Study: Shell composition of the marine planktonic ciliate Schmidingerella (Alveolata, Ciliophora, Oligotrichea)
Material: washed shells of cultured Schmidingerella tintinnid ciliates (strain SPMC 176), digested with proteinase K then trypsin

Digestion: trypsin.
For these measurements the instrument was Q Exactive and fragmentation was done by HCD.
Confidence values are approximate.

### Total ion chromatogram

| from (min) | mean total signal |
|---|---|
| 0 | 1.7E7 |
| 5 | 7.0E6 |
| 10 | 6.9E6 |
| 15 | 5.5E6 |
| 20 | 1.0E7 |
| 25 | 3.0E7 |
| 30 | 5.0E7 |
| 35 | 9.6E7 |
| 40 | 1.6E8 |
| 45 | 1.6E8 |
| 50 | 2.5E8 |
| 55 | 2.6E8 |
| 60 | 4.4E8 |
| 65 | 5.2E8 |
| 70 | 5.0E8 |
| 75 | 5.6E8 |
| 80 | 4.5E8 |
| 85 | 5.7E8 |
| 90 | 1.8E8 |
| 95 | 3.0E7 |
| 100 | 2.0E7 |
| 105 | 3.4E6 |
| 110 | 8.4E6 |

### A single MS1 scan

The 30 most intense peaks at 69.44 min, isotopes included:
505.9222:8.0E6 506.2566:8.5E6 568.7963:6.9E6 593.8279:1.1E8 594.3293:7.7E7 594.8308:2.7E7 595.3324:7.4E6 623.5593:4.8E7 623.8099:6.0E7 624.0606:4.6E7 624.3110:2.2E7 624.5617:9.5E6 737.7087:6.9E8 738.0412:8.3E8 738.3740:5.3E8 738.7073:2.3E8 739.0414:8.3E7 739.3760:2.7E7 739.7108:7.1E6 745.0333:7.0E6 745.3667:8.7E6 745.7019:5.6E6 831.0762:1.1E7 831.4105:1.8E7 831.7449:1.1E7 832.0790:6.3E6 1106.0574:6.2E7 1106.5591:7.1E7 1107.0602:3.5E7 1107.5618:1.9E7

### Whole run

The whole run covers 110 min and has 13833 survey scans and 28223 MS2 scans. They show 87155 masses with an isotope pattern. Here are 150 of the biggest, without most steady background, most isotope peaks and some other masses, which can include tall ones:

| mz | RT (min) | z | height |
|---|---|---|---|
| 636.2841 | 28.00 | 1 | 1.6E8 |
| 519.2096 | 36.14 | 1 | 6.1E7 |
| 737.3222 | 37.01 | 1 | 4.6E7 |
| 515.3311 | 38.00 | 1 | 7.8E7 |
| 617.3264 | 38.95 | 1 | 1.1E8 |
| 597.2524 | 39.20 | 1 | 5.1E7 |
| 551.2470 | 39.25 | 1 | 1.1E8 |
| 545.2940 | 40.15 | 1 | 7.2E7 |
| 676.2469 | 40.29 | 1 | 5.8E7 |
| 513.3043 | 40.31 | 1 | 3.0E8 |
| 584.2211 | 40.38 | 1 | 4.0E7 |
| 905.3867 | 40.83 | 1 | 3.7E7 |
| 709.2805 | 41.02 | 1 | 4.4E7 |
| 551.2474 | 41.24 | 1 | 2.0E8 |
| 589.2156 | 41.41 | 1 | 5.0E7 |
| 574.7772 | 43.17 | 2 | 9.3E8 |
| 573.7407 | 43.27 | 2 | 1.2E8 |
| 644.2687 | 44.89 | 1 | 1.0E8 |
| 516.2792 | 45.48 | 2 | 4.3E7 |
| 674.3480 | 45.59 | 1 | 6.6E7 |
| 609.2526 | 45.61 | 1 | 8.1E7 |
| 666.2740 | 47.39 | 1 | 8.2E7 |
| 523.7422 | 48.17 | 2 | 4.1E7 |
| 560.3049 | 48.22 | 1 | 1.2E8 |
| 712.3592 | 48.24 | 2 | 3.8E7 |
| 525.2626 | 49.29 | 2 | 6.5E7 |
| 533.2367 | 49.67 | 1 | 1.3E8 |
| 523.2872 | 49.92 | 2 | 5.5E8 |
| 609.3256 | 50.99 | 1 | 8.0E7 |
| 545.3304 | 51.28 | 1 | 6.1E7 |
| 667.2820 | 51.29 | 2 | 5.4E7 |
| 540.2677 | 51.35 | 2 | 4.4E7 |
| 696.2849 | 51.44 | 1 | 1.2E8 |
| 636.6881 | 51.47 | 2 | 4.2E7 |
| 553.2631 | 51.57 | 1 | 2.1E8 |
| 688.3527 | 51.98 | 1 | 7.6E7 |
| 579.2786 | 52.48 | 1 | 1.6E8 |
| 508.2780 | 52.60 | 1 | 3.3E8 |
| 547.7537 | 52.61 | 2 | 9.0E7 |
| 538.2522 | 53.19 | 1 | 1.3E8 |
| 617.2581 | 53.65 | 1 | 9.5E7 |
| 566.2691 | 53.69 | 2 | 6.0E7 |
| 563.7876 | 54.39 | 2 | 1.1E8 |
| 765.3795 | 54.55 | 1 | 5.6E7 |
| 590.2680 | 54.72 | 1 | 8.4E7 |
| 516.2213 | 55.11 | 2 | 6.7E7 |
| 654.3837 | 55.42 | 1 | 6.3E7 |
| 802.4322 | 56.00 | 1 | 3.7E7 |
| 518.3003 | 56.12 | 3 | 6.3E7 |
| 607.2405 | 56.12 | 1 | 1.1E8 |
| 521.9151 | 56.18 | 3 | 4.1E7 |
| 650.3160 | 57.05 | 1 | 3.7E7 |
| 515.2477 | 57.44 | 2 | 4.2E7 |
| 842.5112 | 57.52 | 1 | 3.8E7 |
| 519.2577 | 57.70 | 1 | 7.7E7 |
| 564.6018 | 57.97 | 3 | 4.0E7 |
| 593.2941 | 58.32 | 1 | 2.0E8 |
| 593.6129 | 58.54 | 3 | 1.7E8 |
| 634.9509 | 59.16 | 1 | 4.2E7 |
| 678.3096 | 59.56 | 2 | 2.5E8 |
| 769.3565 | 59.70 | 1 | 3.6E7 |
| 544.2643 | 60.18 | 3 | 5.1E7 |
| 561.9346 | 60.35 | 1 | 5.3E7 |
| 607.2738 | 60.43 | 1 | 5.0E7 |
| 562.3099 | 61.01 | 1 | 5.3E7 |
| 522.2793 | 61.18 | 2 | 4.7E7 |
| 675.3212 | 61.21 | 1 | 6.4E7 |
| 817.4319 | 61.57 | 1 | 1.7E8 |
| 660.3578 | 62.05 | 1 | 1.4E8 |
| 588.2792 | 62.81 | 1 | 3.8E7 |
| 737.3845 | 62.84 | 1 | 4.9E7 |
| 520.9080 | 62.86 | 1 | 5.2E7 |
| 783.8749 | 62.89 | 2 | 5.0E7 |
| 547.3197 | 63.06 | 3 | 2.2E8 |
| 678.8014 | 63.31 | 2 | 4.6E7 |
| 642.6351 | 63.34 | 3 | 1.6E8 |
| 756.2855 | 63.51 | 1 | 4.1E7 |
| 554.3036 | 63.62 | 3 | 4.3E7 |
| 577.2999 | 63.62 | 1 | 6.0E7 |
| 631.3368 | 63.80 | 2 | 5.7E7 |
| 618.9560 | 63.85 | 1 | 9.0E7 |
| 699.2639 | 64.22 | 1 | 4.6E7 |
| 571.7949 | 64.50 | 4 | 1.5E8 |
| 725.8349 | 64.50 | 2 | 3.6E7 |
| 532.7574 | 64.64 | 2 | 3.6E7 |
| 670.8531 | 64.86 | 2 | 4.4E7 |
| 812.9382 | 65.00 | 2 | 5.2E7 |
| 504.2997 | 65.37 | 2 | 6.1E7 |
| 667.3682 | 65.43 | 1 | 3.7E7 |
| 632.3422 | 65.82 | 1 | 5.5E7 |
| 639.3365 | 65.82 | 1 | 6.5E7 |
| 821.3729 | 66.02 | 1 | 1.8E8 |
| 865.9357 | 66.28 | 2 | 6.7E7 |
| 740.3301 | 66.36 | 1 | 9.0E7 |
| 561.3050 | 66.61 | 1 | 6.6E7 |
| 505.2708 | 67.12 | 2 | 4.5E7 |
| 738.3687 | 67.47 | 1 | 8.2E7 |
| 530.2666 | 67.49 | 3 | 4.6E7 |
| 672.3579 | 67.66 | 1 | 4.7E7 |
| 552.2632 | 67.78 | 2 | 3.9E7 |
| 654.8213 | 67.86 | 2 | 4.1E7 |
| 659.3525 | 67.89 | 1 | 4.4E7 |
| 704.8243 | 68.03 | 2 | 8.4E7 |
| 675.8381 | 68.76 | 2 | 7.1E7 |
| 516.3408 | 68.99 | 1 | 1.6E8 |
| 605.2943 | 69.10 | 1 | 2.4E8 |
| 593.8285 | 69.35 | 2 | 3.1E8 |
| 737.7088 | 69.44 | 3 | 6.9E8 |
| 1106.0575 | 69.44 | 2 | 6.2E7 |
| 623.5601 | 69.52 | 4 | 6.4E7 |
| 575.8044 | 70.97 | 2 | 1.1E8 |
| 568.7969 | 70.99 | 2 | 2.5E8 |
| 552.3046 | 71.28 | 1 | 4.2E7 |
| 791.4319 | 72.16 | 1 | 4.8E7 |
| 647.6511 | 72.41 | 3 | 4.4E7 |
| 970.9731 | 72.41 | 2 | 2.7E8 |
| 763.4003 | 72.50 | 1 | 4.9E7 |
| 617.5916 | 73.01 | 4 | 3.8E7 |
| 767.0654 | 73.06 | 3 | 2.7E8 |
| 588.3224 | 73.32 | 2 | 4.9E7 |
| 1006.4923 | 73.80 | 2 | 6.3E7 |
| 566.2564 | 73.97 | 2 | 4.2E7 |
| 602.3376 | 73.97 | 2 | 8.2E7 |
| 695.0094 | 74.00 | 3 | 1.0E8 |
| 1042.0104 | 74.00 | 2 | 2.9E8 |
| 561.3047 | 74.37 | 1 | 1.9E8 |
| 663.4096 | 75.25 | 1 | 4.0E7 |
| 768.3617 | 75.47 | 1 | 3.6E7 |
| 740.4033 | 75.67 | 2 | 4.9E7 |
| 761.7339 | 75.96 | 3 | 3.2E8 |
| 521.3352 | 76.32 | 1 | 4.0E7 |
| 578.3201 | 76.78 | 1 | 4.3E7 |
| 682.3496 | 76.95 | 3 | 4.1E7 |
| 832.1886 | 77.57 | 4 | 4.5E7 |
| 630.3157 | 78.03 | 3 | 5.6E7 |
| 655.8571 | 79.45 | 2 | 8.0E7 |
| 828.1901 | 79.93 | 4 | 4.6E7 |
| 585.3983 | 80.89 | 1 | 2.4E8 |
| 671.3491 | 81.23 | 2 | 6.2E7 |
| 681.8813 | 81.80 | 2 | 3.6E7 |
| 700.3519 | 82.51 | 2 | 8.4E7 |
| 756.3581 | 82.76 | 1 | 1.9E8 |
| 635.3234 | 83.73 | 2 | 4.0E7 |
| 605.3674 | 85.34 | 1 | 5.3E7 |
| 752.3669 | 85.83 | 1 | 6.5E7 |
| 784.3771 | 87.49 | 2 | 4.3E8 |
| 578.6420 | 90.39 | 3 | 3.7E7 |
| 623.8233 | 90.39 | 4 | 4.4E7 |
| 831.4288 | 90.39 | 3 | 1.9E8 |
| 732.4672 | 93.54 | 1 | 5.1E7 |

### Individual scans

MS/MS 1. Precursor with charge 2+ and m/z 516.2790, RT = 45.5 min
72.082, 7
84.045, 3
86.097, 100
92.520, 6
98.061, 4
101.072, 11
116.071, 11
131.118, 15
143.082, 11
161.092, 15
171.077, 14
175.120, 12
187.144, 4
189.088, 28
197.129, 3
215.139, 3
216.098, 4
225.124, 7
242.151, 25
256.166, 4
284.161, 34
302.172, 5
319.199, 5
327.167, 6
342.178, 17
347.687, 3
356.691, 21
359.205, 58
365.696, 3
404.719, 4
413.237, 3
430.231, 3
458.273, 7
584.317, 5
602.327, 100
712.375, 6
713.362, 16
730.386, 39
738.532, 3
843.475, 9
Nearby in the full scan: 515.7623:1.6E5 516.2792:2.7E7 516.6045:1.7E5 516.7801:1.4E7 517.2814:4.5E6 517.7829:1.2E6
Peak assignments:
- 72.082: imm. V
- 84.045: imm. Q-NH3
- 86.097: imm. L/I
- 101.072: imm. Q
- 161.092: a_2
- 171.077: b_2-H2O
- 175.120: y_1
- 187.144: internal TL-CO
- 189.088: b_2
- 197.129: internal VP
- 215.139: internal TL
- 216.098: internal QS
- 242.151: internal LQ
- 284.161: b_3-H2O
- 302.172: b_3
- 342.178: y_3-NH3
- 356.691: y_7-H2O++
- 359.205: y_3
- 365.696: y_7++
- 413.237: y_8-H2O++
- 430.231: b_4
- 458.273: y_4
- 584.317: y_6-H2O
- 602.327: y_6
- 712.375: y_7-H2O
- 713.362: y_7-NH3
- 730.386: y_7
- 843.475: y_8
Peptide call: STLQSGVPSR
Certainty: very high, 99%
Other contenders: none in contention

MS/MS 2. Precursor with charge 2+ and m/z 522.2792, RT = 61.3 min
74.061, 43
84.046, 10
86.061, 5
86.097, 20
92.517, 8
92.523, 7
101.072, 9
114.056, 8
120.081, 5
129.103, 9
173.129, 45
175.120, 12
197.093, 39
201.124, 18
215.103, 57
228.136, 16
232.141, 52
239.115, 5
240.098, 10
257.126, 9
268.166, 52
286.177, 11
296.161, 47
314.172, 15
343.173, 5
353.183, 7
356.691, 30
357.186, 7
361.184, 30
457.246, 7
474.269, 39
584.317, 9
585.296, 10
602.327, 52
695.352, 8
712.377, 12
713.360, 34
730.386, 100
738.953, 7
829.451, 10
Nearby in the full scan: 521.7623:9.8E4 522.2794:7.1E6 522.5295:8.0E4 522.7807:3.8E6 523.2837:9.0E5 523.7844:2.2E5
Peak assignments:
- 74.061: imm. T
- 84.046: imm. E-H2O
- 86.061: a_1
- 86.097: imm. L/I
- 101.072: imm. Q
- 114.056: b_1
- 173.129: internal TV-CO
- 175.120: y_1
- 197.093: b_2-H2O
- 201.124: internal TV
- 215.103: b_2
- 228.136: internal VQ
- 232.141: y_2
- 257.126: internal QQ
- 286.177: a_3
- 296.161: b_3-H2O
- 314.172: b_3
- 343.173: y_3-H2O
- 356.691: y_6-H2O++
- 357.186: y_6-NH3++
- 361.184: y_3
- 457.246: y_4-NH3
- 474.269: y_4
- 584.317: y_5-H2O
- 585.296: y_5-NH3
- 602.327: y_5
- 712.377: y_6-H2O
- 713.360: y_6-NH3
- 730.386: y_6
- 829.451: y_7
Peptide call: (ac)-ATVQQLEGR
Certainty: very high, 99%
Other contenders: none in contention

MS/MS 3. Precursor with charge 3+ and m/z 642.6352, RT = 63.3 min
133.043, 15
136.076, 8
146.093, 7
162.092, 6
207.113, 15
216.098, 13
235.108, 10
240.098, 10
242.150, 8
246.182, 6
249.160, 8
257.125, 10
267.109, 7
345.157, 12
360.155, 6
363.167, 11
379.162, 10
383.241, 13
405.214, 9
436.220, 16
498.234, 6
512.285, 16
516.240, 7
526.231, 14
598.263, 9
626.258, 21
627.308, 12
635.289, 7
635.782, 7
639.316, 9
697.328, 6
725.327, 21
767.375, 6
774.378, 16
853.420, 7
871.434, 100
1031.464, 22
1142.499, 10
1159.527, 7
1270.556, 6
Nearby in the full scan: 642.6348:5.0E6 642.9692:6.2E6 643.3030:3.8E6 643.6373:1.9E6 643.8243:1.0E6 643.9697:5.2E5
Peak assignments:
- 133.043: imm. C(cam)
- 136.076: imm. Y
- 207.113: a_2
- 216.098: internal SQ
- 235.108: b_2
- 242.150: internal LQ
- 246.182: y_2
- 257.125: internal QQ
- 267.109: internal EH
- 345.157: b_3-H2O
- 360.155: internal PFD
- 363.167: b_3
- 379.162: internal SQY
- 383.241: y_3
- 405.214: internal QYL
- 436.220: y_7++
- 498.234: a_4
- 512.285: y_4
- 516.240: y_8++
- 526.231: b_4
- 626.258: internal PFDEH
- 627.308: y_5
- 635.289: y_10-H2O++
- 635.782: y_10-NH3++
- 639.316: b_5
- 725.327: internal PFDEHV
- 767.375: b_6
- 774.378: y_6
- 853.420: y_7-H2O
- 871.434: y_7
- 1031.464: y_8
- 1142.499: y_9-NH3
- 1159.527: y_9
- 1270.556: y_10-NH3
Peptide call: FSQYLQQC(cam)PFDEHVK
Certainty: very high, 99%
Other contenders: none in contention

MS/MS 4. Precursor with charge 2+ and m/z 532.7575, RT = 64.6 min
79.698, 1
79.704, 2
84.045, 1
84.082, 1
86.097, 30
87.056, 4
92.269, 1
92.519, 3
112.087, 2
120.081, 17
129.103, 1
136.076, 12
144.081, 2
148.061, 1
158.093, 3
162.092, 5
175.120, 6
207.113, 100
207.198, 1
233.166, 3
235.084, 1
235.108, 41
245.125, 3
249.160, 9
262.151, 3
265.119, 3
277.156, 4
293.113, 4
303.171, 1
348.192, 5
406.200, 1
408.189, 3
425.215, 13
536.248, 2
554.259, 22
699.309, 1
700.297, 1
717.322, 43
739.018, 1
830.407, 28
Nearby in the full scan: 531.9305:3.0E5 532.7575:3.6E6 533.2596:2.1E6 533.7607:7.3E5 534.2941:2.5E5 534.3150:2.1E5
Peak assignments:
- 84.045: imm. E-H2O
- 86.097: imm. L/I
- 112.087: imm. R-NH3
- 120.081: imm. F
- 136.076: imm. Y
- 158.093: y_1-NH3
- 175.120: y_1
- 207.113: a_2
- 235.108: b_2
- 245.125: y_2-NH3
- 249.160: internal LY-CO
- 262.151: y_2
- 265.119: internal YE-CO
- 277.156: internal LY
- 293.113: internal YE
- 348.192: b_3
- 406.200: internal LYE
- 408.189: y_3-NH3
- 425.215: y_3
- 536.248: y_4-H2O
- 554.259: y_4
- 699.309: y_5-H2O
- 700.297: y_5-NH3
- 717.322: y_5
- 830.407: y_6
Peptide call: SFLYEYSR
Certainty: very high, 99%
Other contenders: none in contention

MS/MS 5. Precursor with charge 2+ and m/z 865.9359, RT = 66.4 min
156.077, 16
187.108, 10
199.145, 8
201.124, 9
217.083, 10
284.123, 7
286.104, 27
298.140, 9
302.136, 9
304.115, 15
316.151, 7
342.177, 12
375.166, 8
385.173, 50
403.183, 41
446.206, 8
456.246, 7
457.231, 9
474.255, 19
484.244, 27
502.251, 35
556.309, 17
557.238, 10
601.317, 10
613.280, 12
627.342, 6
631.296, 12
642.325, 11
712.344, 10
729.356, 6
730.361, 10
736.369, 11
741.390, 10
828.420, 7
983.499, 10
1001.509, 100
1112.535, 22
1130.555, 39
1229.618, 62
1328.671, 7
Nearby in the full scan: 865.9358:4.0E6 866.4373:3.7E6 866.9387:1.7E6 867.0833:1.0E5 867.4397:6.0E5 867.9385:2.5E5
Peak assignments:
- 156.077: y_1
- 187.108: b_2
- 199.145: internal VV
- 201.124: internal TV
- 217.083: internal DT
- 284.123: b_3-H2O
- 286.104: internal SDT-H2O
- 298.140: internal DTV-H2O
- 302.136: b_3
- 304.115: internal SDT
- 316.151: internal DTV
- 342.177: y_3
- 375.166: internal PYN
- 385.173: b_4-H2O
- 403.183: b_4
- 446.206: internal PYNA
- 474.255: a_5
- 484.244: b_5-H2O
- 502.251: b_5
- 556.309: y_5
- 601.317: b_6
- 627.342: y_6
- 712.344: b_7-H2O
- 730.361: b_7
- 741.390: y_7
- 983.499: y_9-H2O
- 1001.509: y_9
- 1112.535: y_10-H2O
- 1130.555: y_10
- 1229.618: y_11
- 1328.671: y_12
Peptide call: VSDTVVEPYNATLSVH
Certainty: very high, 99%
Other contenders: none in contention

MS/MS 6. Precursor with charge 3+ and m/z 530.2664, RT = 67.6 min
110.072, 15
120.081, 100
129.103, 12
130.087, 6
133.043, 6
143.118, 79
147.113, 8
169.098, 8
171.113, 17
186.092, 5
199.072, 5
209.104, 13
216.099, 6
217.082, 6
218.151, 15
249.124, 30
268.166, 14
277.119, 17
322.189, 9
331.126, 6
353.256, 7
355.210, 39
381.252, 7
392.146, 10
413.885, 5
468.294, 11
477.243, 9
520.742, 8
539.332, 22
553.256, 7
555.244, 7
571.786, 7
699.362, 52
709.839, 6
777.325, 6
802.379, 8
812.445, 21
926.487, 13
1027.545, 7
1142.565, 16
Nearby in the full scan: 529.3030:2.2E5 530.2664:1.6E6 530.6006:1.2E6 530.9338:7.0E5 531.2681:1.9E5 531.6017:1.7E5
Peak assignments:
- 110.072: imm. H
- 120.081: imm. F
- 129.103: y_1-H2O
- 130.087: y_1-NH3
- 133.043: imm. C(cam)
- 143.118: a_2
- 147.113: y_1
- 171.113: b_2
- 199.072: internal DT-H2O
- 209.104: internal HA
- 216.099: internal TN
- 217.082: internal DT
- 218.151: y_2
- 249.124: internal FE-CO
- 277.119: internal FE
- 322.189: internal AIH
- 331.126: internal DTN
- 355.210: y_3
- 392.146: internal FED
- 468.294: y_4
- 539.332: y_5
- 571.786: y_10++
- 699.362: y_6
- 709.839: y_12++
- 812.445: y_7
- 926.487: y_8
- 1027.545: y_9
- 1142.565: y_10
Peptide call: GLFEDTNLC(cam)AIHAK
Certainty: very high, 99%
Other contenders: none in contention

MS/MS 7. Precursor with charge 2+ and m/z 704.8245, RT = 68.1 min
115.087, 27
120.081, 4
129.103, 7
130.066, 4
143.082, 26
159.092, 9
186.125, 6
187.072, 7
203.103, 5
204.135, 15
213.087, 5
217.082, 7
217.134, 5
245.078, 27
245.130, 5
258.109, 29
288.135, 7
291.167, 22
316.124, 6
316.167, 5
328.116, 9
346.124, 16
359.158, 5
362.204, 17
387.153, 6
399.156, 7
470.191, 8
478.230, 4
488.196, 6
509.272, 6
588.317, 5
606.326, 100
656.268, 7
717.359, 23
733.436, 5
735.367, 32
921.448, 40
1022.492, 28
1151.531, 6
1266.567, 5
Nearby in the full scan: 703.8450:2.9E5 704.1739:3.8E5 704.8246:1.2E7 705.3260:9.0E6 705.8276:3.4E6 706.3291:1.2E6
Peak assignments:
- 115.087: a_2
- 120.081: imm. F
- 129.103: y_1-H2O
- 143.082: b_2
- 159.092: imm. W
- 186.125: y_2-H2O
- 187.072: internal AD
- 204.135: y_2
- 217.082: internal DE-CO
- 217.134: internal PF-CO
- 245.078: internal DE
- 245.130: internal PF
- 258.109: b_3
- 288.135: internal TW
- 291.167: y_3
- 316.167: internal PFA
- 328.116: internal DET-H2O
- 346.124: internal DET
- 359.158: a_4
- 362.204: y_4
- 387.153: b_4
- 470.191: b_5-H2O
- 488.196: b_5
- 509.272: y_5
- 588.317: y_6-H2O
- 606.326: y_6
- 656.268: b_6-H2O
- 717.359: y_7-H2O
- 735.367: y_7
- 921.448: y_8
- 1022.492: y_9
- 1151.531: y_10
- 1266.567: y_11
Peptide call: AADETWEPFASGK
Certainty: very high, 99%
Other contenders: none in contention

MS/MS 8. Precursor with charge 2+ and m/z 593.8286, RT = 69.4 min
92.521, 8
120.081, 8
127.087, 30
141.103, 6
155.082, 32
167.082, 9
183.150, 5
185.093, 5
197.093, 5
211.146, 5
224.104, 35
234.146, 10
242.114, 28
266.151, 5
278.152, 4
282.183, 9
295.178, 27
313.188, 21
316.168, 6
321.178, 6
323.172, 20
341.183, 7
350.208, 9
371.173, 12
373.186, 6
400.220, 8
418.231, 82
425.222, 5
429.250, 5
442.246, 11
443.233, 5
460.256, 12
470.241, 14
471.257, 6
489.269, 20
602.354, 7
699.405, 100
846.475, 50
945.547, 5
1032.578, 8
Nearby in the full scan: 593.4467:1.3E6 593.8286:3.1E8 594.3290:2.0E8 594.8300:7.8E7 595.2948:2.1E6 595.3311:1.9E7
Peak assignments:
- 120.081: imm. F
- 127.087: a_2
- 155.082: b_2
- 167.082: internal PS-H2O
- 183.150: internal PL-CO
- 185.093: internal PS
- 211.146: internal PL
- 224.104: b_3-H2O
- 234.146: y_2
- 242.114: b_3
- 282.183: internal PLA
- 313.188: a_4
- 321.178: y_3
- 323.172: b_4-H2O
- 341.183: b_4
- 350.208: y_7++
- 400.220: y_4-H2O
- 418.231: y_4
- 429.250: internal FPLA
- 470.241: b_5-H2O
- 471.257: y_5-H2O
- 489.269: y_5
- 602.354: y_6
- 699.405: y_7
- 846.475: y_8
- 945.547: y_9
- 1032.578: y_10
Peptide call: GPSVFPLAPSSK
Certainty: very high, 99%
Other contenders: none in contention

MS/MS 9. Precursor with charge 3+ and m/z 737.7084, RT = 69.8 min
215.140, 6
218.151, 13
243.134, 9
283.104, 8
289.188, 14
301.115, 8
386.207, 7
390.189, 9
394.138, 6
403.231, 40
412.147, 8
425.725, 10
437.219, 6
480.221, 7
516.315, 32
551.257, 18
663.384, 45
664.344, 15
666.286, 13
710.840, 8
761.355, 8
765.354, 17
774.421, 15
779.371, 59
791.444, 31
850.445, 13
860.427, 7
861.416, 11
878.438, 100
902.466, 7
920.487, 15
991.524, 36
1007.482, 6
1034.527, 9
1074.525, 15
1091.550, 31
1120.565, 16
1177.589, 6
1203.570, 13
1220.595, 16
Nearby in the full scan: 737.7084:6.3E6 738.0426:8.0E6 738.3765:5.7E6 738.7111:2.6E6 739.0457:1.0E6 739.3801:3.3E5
Peak assignments:
- 215.140: internal LE-CO
- 218.151: y_2
- 243.134: internal LE
- 283.104: internal EGN-H2O
- 289.188: y_3
- 301.115: internal EGN
- 386.207: y_4-NH3
- 390.189: b_7++
- 403.231: y_4
- 437.219: b_4
- 480.221: internal HNID
- 516.315: y_5
- 551.257: b_5
- 663.384: y_6
- 664.344: b_6
- 710.840: b_13++
- 761.355: b_7-H2O
- 774.421: y_7-NH3
- 779.371: b_7
- 791.444: y_7
- 850.445: a_8
- 860.427: b_8-H2O
- 861.416: b_8-NH3
- 878.438: b_8
- 920.487: y_8
- 991.524: b_9
- 1034.527: y_9
- 1074.525: y_10-NH3
- 1091.550: y_10
- 1120.565: b_10
- 1177.589: b_11
- 1203.570: y_11-NH3
- 1220.595: y_11
Peptide call: LGEHNIDVLEGNEQFINAAK
Certainty: very high, 99%
Other contenders: none in contention

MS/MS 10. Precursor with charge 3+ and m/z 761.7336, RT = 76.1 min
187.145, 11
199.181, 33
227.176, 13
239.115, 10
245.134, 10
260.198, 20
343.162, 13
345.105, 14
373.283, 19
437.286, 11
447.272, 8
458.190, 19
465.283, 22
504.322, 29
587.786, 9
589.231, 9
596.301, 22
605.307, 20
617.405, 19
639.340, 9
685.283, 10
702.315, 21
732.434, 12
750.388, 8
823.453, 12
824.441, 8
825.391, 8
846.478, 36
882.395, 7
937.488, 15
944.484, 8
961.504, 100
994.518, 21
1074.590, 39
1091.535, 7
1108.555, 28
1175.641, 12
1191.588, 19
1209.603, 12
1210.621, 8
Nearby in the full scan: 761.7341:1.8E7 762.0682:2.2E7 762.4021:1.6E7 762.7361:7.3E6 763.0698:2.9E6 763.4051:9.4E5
Peak assignments:
- 187.145: y_3++
- 199.181: a_2
- 227.176: b_2
- 239.115: internal TH
- 245.134: internal IM
- 260.198: y_2
- 343.162: internal LDN
- 345.105: internal DND
- 373.283: y_3
- 437.286: a_4
- 447.272: b_4-H2O
- 458.190: internal LDND
- 465.283: b_4
- 504.322: y_4
- 596.301: b_11-H2O++
- 605.307: b_11++
- 617.405: y_5
- 732.434: y_6
- 823.453: b_7
- 825.391: b_15-NH3++
- 846.478: y_7
- 937.488: b_8
- 944.484: y_8-NH3
- 961.504: y_8
- 994.518: b_9
- 1074.590: y_9
- 1091.535: b_10-NH3
- 1108.555: b_10
- 1175.641: y_10
- 1191.588: b_11-H2O
- 1209.603: b_11
Peptide call: IITHPNFNGNTLDNDIMLIK
Certainty: very high, 99%
Other contenders: none in contention

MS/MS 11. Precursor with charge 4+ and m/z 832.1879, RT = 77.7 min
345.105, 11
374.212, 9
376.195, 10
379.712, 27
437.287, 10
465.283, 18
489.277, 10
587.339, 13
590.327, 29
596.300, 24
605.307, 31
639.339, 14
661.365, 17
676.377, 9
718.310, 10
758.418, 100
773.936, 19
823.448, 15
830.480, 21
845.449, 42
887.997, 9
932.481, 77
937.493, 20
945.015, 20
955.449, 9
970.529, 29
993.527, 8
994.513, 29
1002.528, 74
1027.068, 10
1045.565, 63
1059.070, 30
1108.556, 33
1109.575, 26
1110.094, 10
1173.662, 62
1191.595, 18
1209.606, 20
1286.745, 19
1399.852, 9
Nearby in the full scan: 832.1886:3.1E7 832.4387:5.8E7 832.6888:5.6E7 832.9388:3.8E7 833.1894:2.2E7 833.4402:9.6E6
Relative to scan 10, this peptide measures about 1042.54 Da heavier. The peaks in common include that scan's b_4, b_7, b_8, b_9, b_10, b_11 and b_11++.
Peak assignments:
- 345.105: internal DND
- 374.212: internal IM(ox)L
- 376.195: y_3
- 379.712: y_7++
- 437.287: a_4
- 465.283: b_4
- 489.277: y_4
- 587.339: y_11++
- 590.327: y_5
- 596.300: b_11-H2O++
- 605.307: b_11++
- 661.365: y_6
- 676.377: b_6
- 758.418: y_7
- 773.936: y_14++
- 823.448: b_7
- 830.480: y_15++
- 845.449: y_8
- 887.997: y_16++
- 932.481: y_9
- 937.493: b_8
- 945.015: y_17++
- 955.449: b_17-NH3++
- 970.529: y_18-CH4SO++
- 993.527: y_18-H2O++
- 994.513: b_9
- 1002.528: y_18++
- 1027.068: y_19-CH4SO++
- 1045.565: y_10
- 1059.070: y_19++
- 1108.556: b_10
- 1173.662: y_11
- 1191.595: b_11-H2O
- 1209.606: b_11
- 1286.745: y_12
Peptide call: IITHPNFNGNTLDNDIM(ox)LIKLSSPATLNSR
Certainty: very high, 99%
Other contenders: none in contention

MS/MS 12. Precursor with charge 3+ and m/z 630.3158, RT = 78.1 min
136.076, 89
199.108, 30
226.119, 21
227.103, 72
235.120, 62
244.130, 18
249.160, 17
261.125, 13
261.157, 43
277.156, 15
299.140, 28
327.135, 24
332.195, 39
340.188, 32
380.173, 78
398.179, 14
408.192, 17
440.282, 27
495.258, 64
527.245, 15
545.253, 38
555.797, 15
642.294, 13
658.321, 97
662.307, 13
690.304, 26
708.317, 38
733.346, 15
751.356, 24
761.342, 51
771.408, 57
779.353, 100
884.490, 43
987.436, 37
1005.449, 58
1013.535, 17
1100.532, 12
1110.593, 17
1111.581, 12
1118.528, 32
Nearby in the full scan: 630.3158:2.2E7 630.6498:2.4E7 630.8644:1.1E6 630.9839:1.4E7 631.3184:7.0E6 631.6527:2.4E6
Peak assignments:
- 136.076: imm. Y
- 199.108: internal PE-CO
- 227.103: internal PE
- 235.120: b_2
- 244.130: y_2-NH3
- 249.160: internal LY-CO
- 261.125: internal PY
- 261.157: y_2
- 277.156: internal LY
- 299.140: internal YY-CO
- 327.135: internal YY
- 332.195: y_3
- 340.188: internal PEL
- 380.173: b_3-H2O
- 398.179: b_3
- 408.192: internal PYF
- 495.258: y_4
- 527.245: b_4-H2O
- 545.253: b_4
- 555.797: y_9++
- 642.294: internal PYFYA
- 658.321: y_5
- 690.304: b_5-H2O
- 708.317: b_5
- 751.356: a_6
- 761.342: b_6-H2O
- 771.408: y_6
- 779.353: b_6
- 884.490: y_7
- 987.436: b_8-H2O
- 1005.449: b_8
- 1013.535: y_8
- 1100.532: b_9-H2O
- 1110.593: y_9
- 1118.528: b_9
Peptide call: HPYFYAPELLYYANK
Certainty: very high, 99%
Other contenders: none in contention

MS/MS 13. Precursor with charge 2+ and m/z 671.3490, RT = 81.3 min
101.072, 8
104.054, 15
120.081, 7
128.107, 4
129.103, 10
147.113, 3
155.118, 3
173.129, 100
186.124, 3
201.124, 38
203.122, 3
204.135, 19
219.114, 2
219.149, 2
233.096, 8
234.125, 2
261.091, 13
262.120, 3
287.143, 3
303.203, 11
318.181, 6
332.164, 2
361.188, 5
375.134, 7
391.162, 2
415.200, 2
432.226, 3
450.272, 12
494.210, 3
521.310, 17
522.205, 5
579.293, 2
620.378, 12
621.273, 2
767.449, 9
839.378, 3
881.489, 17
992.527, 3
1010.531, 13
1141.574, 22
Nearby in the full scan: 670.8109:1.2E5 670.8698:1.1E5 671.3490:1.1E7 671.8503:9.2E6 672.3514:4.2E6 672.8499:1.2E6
Peak assignments:
- 104.054: imm. M
- 120.081: imm. F
- 129.103: y_1-H2O
- 147.113: y_1
- 173.129: a_2
- 186.124: y_2-H2O
- 201.124: b_2
- 204.135: y_2
- 219.114: internal AF
- 233.096: internal ME-CO
- 234.125: internal NF-CO
- 261.091: internal ME
- 262.120: internal NF
- 303.203: y_3
- 318.181: internal FVA
- 332.164: b_3
- 361.188: internal NFV
- 375.134: internal MEN
- 391.162: internal ENF
- 432.226: internal NFVA
- 450.272: y_4
- 521.310: y_5
- 522.205: internal MENF
- 620.378: y_6
- 767.449: y_7
- 881.489: y_8
- 992.527: y_9-H2O
- 1010.531: y_9
- 1141.574: y_10
Peptide call: TVMENFVAFVGK
Certainty: very high, 99%
Other contenders: none in contention

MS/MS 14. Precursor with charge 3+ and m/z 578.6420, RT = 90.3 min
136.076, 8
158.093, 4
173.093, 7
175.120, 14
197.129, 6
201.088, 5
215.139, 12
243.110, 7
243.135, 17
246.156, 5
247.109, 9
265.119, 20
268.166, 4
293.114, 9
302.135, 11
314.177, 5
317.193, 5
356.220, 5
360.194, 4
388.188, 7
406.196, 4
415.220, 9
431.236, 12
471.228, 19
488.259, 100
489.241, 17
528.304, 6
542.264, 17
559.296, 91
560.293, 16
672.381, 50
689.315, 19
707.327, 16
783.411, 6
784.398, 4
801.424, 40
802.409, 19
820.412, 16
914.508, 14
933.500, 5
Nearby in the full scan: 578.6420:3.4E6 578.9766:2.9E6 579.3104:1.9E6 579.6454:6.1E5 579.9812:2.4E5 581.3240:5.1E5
Peak assignments:
- 136.076: imm. Y
- 158.093: y_1-NH3
- 173.093: internal TA
- 175.120: y_1
- 197.129: internal LT-H2O
- 201.088: internal AE
- 215.139: internal LT
- 243.110: internal AGN
- 243.135: internal EI
- 246.156: y_2
- 265.119: a_2
- 293.114: b_2
- 302.135: internal TAE
- 317.193: y_3
- 356.220: internal EIL
- 388.188: b_3-H2O
- 406.196: b_3
- 415.220: internal LTAE
- 431.236: y_4
- 471.228: y_5-NH3
- 488.259: y_5
- 489.241: b_4-H2O
- 542.264: y_6-NH3
- 559.296: y_6
- 672.381: y_7
- 689.315: b_6-H2O
- 707.327: b_6
- 783.411: y_8-H2O
- 784.398: y_8-NH3
- 801.424: y_8
- 820.412: b_7
- 914.508: y_9
- 933.500: b_8
Peptide call: EYLTAEILELAGNAAR
Certainty: very high, 99%
Other contenders: none in contention

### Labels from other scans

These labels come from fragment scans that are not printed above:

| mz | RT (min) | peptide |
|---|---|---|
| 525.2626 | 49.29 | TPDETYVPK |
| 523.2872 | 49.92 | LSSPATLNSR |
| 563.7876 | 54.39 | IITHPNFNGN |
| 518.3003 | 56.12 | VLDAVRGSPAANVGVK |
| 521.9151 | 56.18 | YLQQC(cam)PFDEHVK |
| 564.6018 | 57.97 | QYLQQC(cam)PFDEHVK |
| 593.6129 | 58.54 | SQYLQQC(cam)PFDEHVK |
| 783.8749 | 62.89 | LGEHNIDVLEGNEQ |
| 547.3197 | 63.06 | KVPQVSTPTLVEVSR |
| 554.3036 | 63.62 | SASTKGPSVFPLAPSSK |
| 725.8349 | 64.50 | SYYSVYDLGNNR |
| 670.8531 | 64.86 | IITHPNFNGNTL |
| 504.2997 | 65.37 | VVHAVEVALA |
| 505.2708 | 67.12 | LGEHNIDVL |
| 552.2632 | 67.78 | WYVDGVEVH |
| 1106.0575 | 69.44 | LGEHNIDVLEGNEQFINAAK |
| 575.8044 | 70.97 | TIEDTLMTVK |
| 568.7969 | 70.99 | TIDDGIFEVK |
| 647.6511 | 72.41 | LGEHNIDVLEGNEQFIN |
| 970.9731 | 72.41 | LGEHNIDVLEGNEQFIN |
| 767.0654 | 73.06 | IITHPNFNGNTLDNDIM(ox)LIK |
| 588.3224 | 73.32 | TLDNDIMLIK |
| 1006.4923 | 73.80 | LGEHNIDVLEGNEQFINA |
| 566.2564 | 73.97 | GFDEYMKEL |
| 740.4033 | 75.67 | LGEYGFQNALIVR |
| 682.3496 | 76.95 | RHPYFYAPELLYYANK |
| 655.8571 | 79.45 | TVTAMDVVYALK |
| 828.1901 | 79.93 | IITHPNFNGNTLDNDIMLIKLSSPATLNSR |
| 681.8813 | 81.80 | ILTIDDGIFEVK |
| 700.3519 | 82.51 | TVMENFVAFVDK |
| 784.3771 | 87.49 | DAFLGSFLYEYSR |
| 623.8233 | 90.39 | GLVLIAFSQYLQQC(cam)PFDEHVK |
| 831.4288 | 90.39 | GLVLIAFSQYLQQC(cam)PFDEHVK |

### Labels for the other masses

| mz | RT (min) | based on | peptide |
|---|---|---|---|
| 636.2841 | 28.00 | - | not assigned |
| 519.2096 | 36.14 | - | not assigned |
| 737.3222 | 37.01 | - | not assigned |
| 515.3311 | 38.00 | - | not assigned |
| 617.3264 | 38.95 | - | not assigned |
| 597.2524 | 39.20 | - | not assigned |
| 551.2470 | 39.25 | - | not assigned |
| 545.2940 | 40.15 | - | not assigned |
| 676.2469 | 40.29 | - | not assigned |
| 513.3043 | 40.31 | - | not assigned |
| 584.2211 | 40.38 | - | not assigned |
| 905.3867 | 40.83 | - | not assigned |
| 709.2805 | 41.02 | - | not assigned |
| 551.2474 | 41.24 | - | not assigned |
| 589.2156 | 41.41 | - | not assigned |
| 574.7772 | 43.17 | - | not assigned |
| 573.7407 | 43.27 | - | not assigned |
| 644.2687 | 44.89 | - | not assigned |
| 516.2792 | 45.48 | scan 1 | STLQSGVPSR |
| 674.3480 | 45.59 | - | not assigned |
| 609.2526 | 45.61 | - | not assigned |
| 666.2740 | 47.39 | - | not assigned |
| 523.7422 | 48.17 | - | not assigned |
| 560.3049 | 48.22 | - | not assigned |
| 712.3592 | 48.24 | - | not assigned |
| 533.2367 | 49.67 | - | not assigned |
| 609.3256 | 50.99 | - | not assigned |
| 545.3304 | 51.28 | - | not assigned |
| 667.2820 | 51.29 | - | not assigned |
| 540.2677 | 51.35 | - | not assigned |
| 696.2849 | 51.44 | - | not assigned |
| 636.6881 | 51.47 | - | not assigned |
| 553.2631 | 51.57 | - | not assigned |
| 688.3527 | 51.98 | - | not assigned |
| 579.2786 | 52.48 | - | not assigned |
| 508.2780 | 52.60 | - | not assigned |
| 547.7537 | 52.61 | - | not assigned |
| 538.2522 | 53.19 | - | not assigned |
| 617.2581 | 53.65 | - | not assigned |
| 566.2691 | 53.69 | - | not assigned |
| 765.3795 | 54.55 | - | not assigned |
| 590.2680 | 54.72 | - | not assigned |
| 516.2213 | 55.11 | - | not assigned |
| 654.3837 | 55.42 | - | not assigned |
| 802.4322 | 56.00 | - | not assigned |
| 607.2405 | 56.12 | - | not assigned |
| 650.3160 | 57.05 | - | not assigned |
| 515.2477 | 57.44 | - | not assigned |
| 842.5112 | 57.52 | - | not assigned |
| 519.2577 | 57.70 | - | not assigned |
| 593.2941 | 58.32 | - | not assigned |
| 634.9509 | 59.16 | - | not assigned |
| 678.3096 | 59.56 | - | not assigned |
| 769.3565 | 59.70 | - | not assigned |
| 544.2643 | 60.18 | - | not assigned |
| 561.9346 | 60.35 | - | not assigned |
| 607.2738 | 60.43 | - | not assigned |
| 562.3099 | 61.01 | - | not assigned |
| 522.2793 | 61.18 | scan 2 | (ac)-ATVQQLEGR |
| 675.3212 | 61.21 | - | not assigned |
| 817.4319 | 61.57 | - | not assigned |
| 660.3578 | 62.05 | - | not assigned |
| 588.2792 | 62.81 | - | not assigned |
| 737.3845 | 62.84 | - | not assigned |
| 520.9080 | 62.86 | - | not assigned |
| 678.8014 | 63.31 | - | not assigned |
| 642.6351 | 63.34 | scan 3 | FSQYLQQC(cam)PFDEHVK |
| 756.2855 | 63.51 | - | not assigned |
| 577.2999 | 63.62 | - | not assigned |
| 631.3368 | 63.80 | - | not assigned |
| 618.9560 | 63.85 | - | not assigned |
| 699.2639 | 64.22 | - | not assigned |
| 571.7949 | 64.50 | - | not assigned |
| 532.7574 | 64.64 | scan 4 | SFLYEYSR |
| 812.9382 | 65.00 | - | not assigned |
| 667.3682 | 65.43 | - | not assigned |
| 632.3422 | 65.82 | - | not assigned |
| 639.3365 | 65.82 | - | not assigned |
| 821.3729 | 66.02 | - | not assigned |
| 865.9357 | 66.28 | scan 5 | VSDTVVEPYNATLSVH |
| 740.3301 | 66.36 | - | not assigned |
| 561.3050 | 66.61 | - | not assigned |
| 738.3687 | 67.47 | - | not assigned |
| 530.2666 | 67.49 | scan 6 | GLFEDTNLC(cam)AIHAK |
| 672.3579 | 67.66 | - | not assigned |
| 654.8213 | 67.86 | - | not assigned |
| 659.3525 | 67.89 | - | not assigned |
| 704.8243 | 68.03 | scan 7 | AADETWEPFASGK |
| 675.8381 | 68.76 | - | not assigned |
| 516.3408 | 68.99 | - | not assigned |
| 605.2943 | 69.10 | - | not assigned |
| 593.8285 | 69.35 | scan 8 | GPSVFPLAPSSK |
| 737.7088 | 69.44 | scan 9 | LGEHNIDVLEGNEQFINAAK |
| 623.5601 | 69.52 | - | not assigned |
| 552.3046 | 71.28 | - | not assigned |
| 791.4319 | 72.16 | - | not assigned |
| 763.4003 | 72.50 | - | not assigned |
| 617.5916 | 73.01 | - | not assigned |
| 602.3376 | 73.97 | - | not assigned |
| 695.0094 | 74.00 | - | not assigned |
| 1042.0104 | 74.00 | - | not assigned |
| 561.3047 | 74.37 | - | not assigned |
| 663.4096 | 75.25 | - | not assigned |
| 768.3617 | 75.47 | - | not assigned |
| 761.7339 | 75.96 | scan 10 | IITHPNFNGNTLDNDIMLIK |
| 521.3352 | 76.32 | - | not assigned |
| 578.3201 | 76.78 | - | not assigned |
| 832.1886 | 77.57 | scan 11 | IITHPNFNGNTLDNDIM(ox)LIKLSSPATLNSR |
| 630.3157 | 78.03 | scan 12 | HPYFYAPELLYYANK |
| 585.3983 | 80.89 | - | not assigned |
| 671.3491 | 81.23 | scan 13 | TVMENFVAFVGK |
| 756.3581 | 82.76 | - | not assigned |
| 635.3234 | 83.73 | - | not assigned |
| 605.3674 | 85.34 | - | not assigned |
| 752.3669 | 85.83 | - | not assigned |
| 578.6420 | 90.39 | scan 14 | EYLTAEILELAGNAAR |
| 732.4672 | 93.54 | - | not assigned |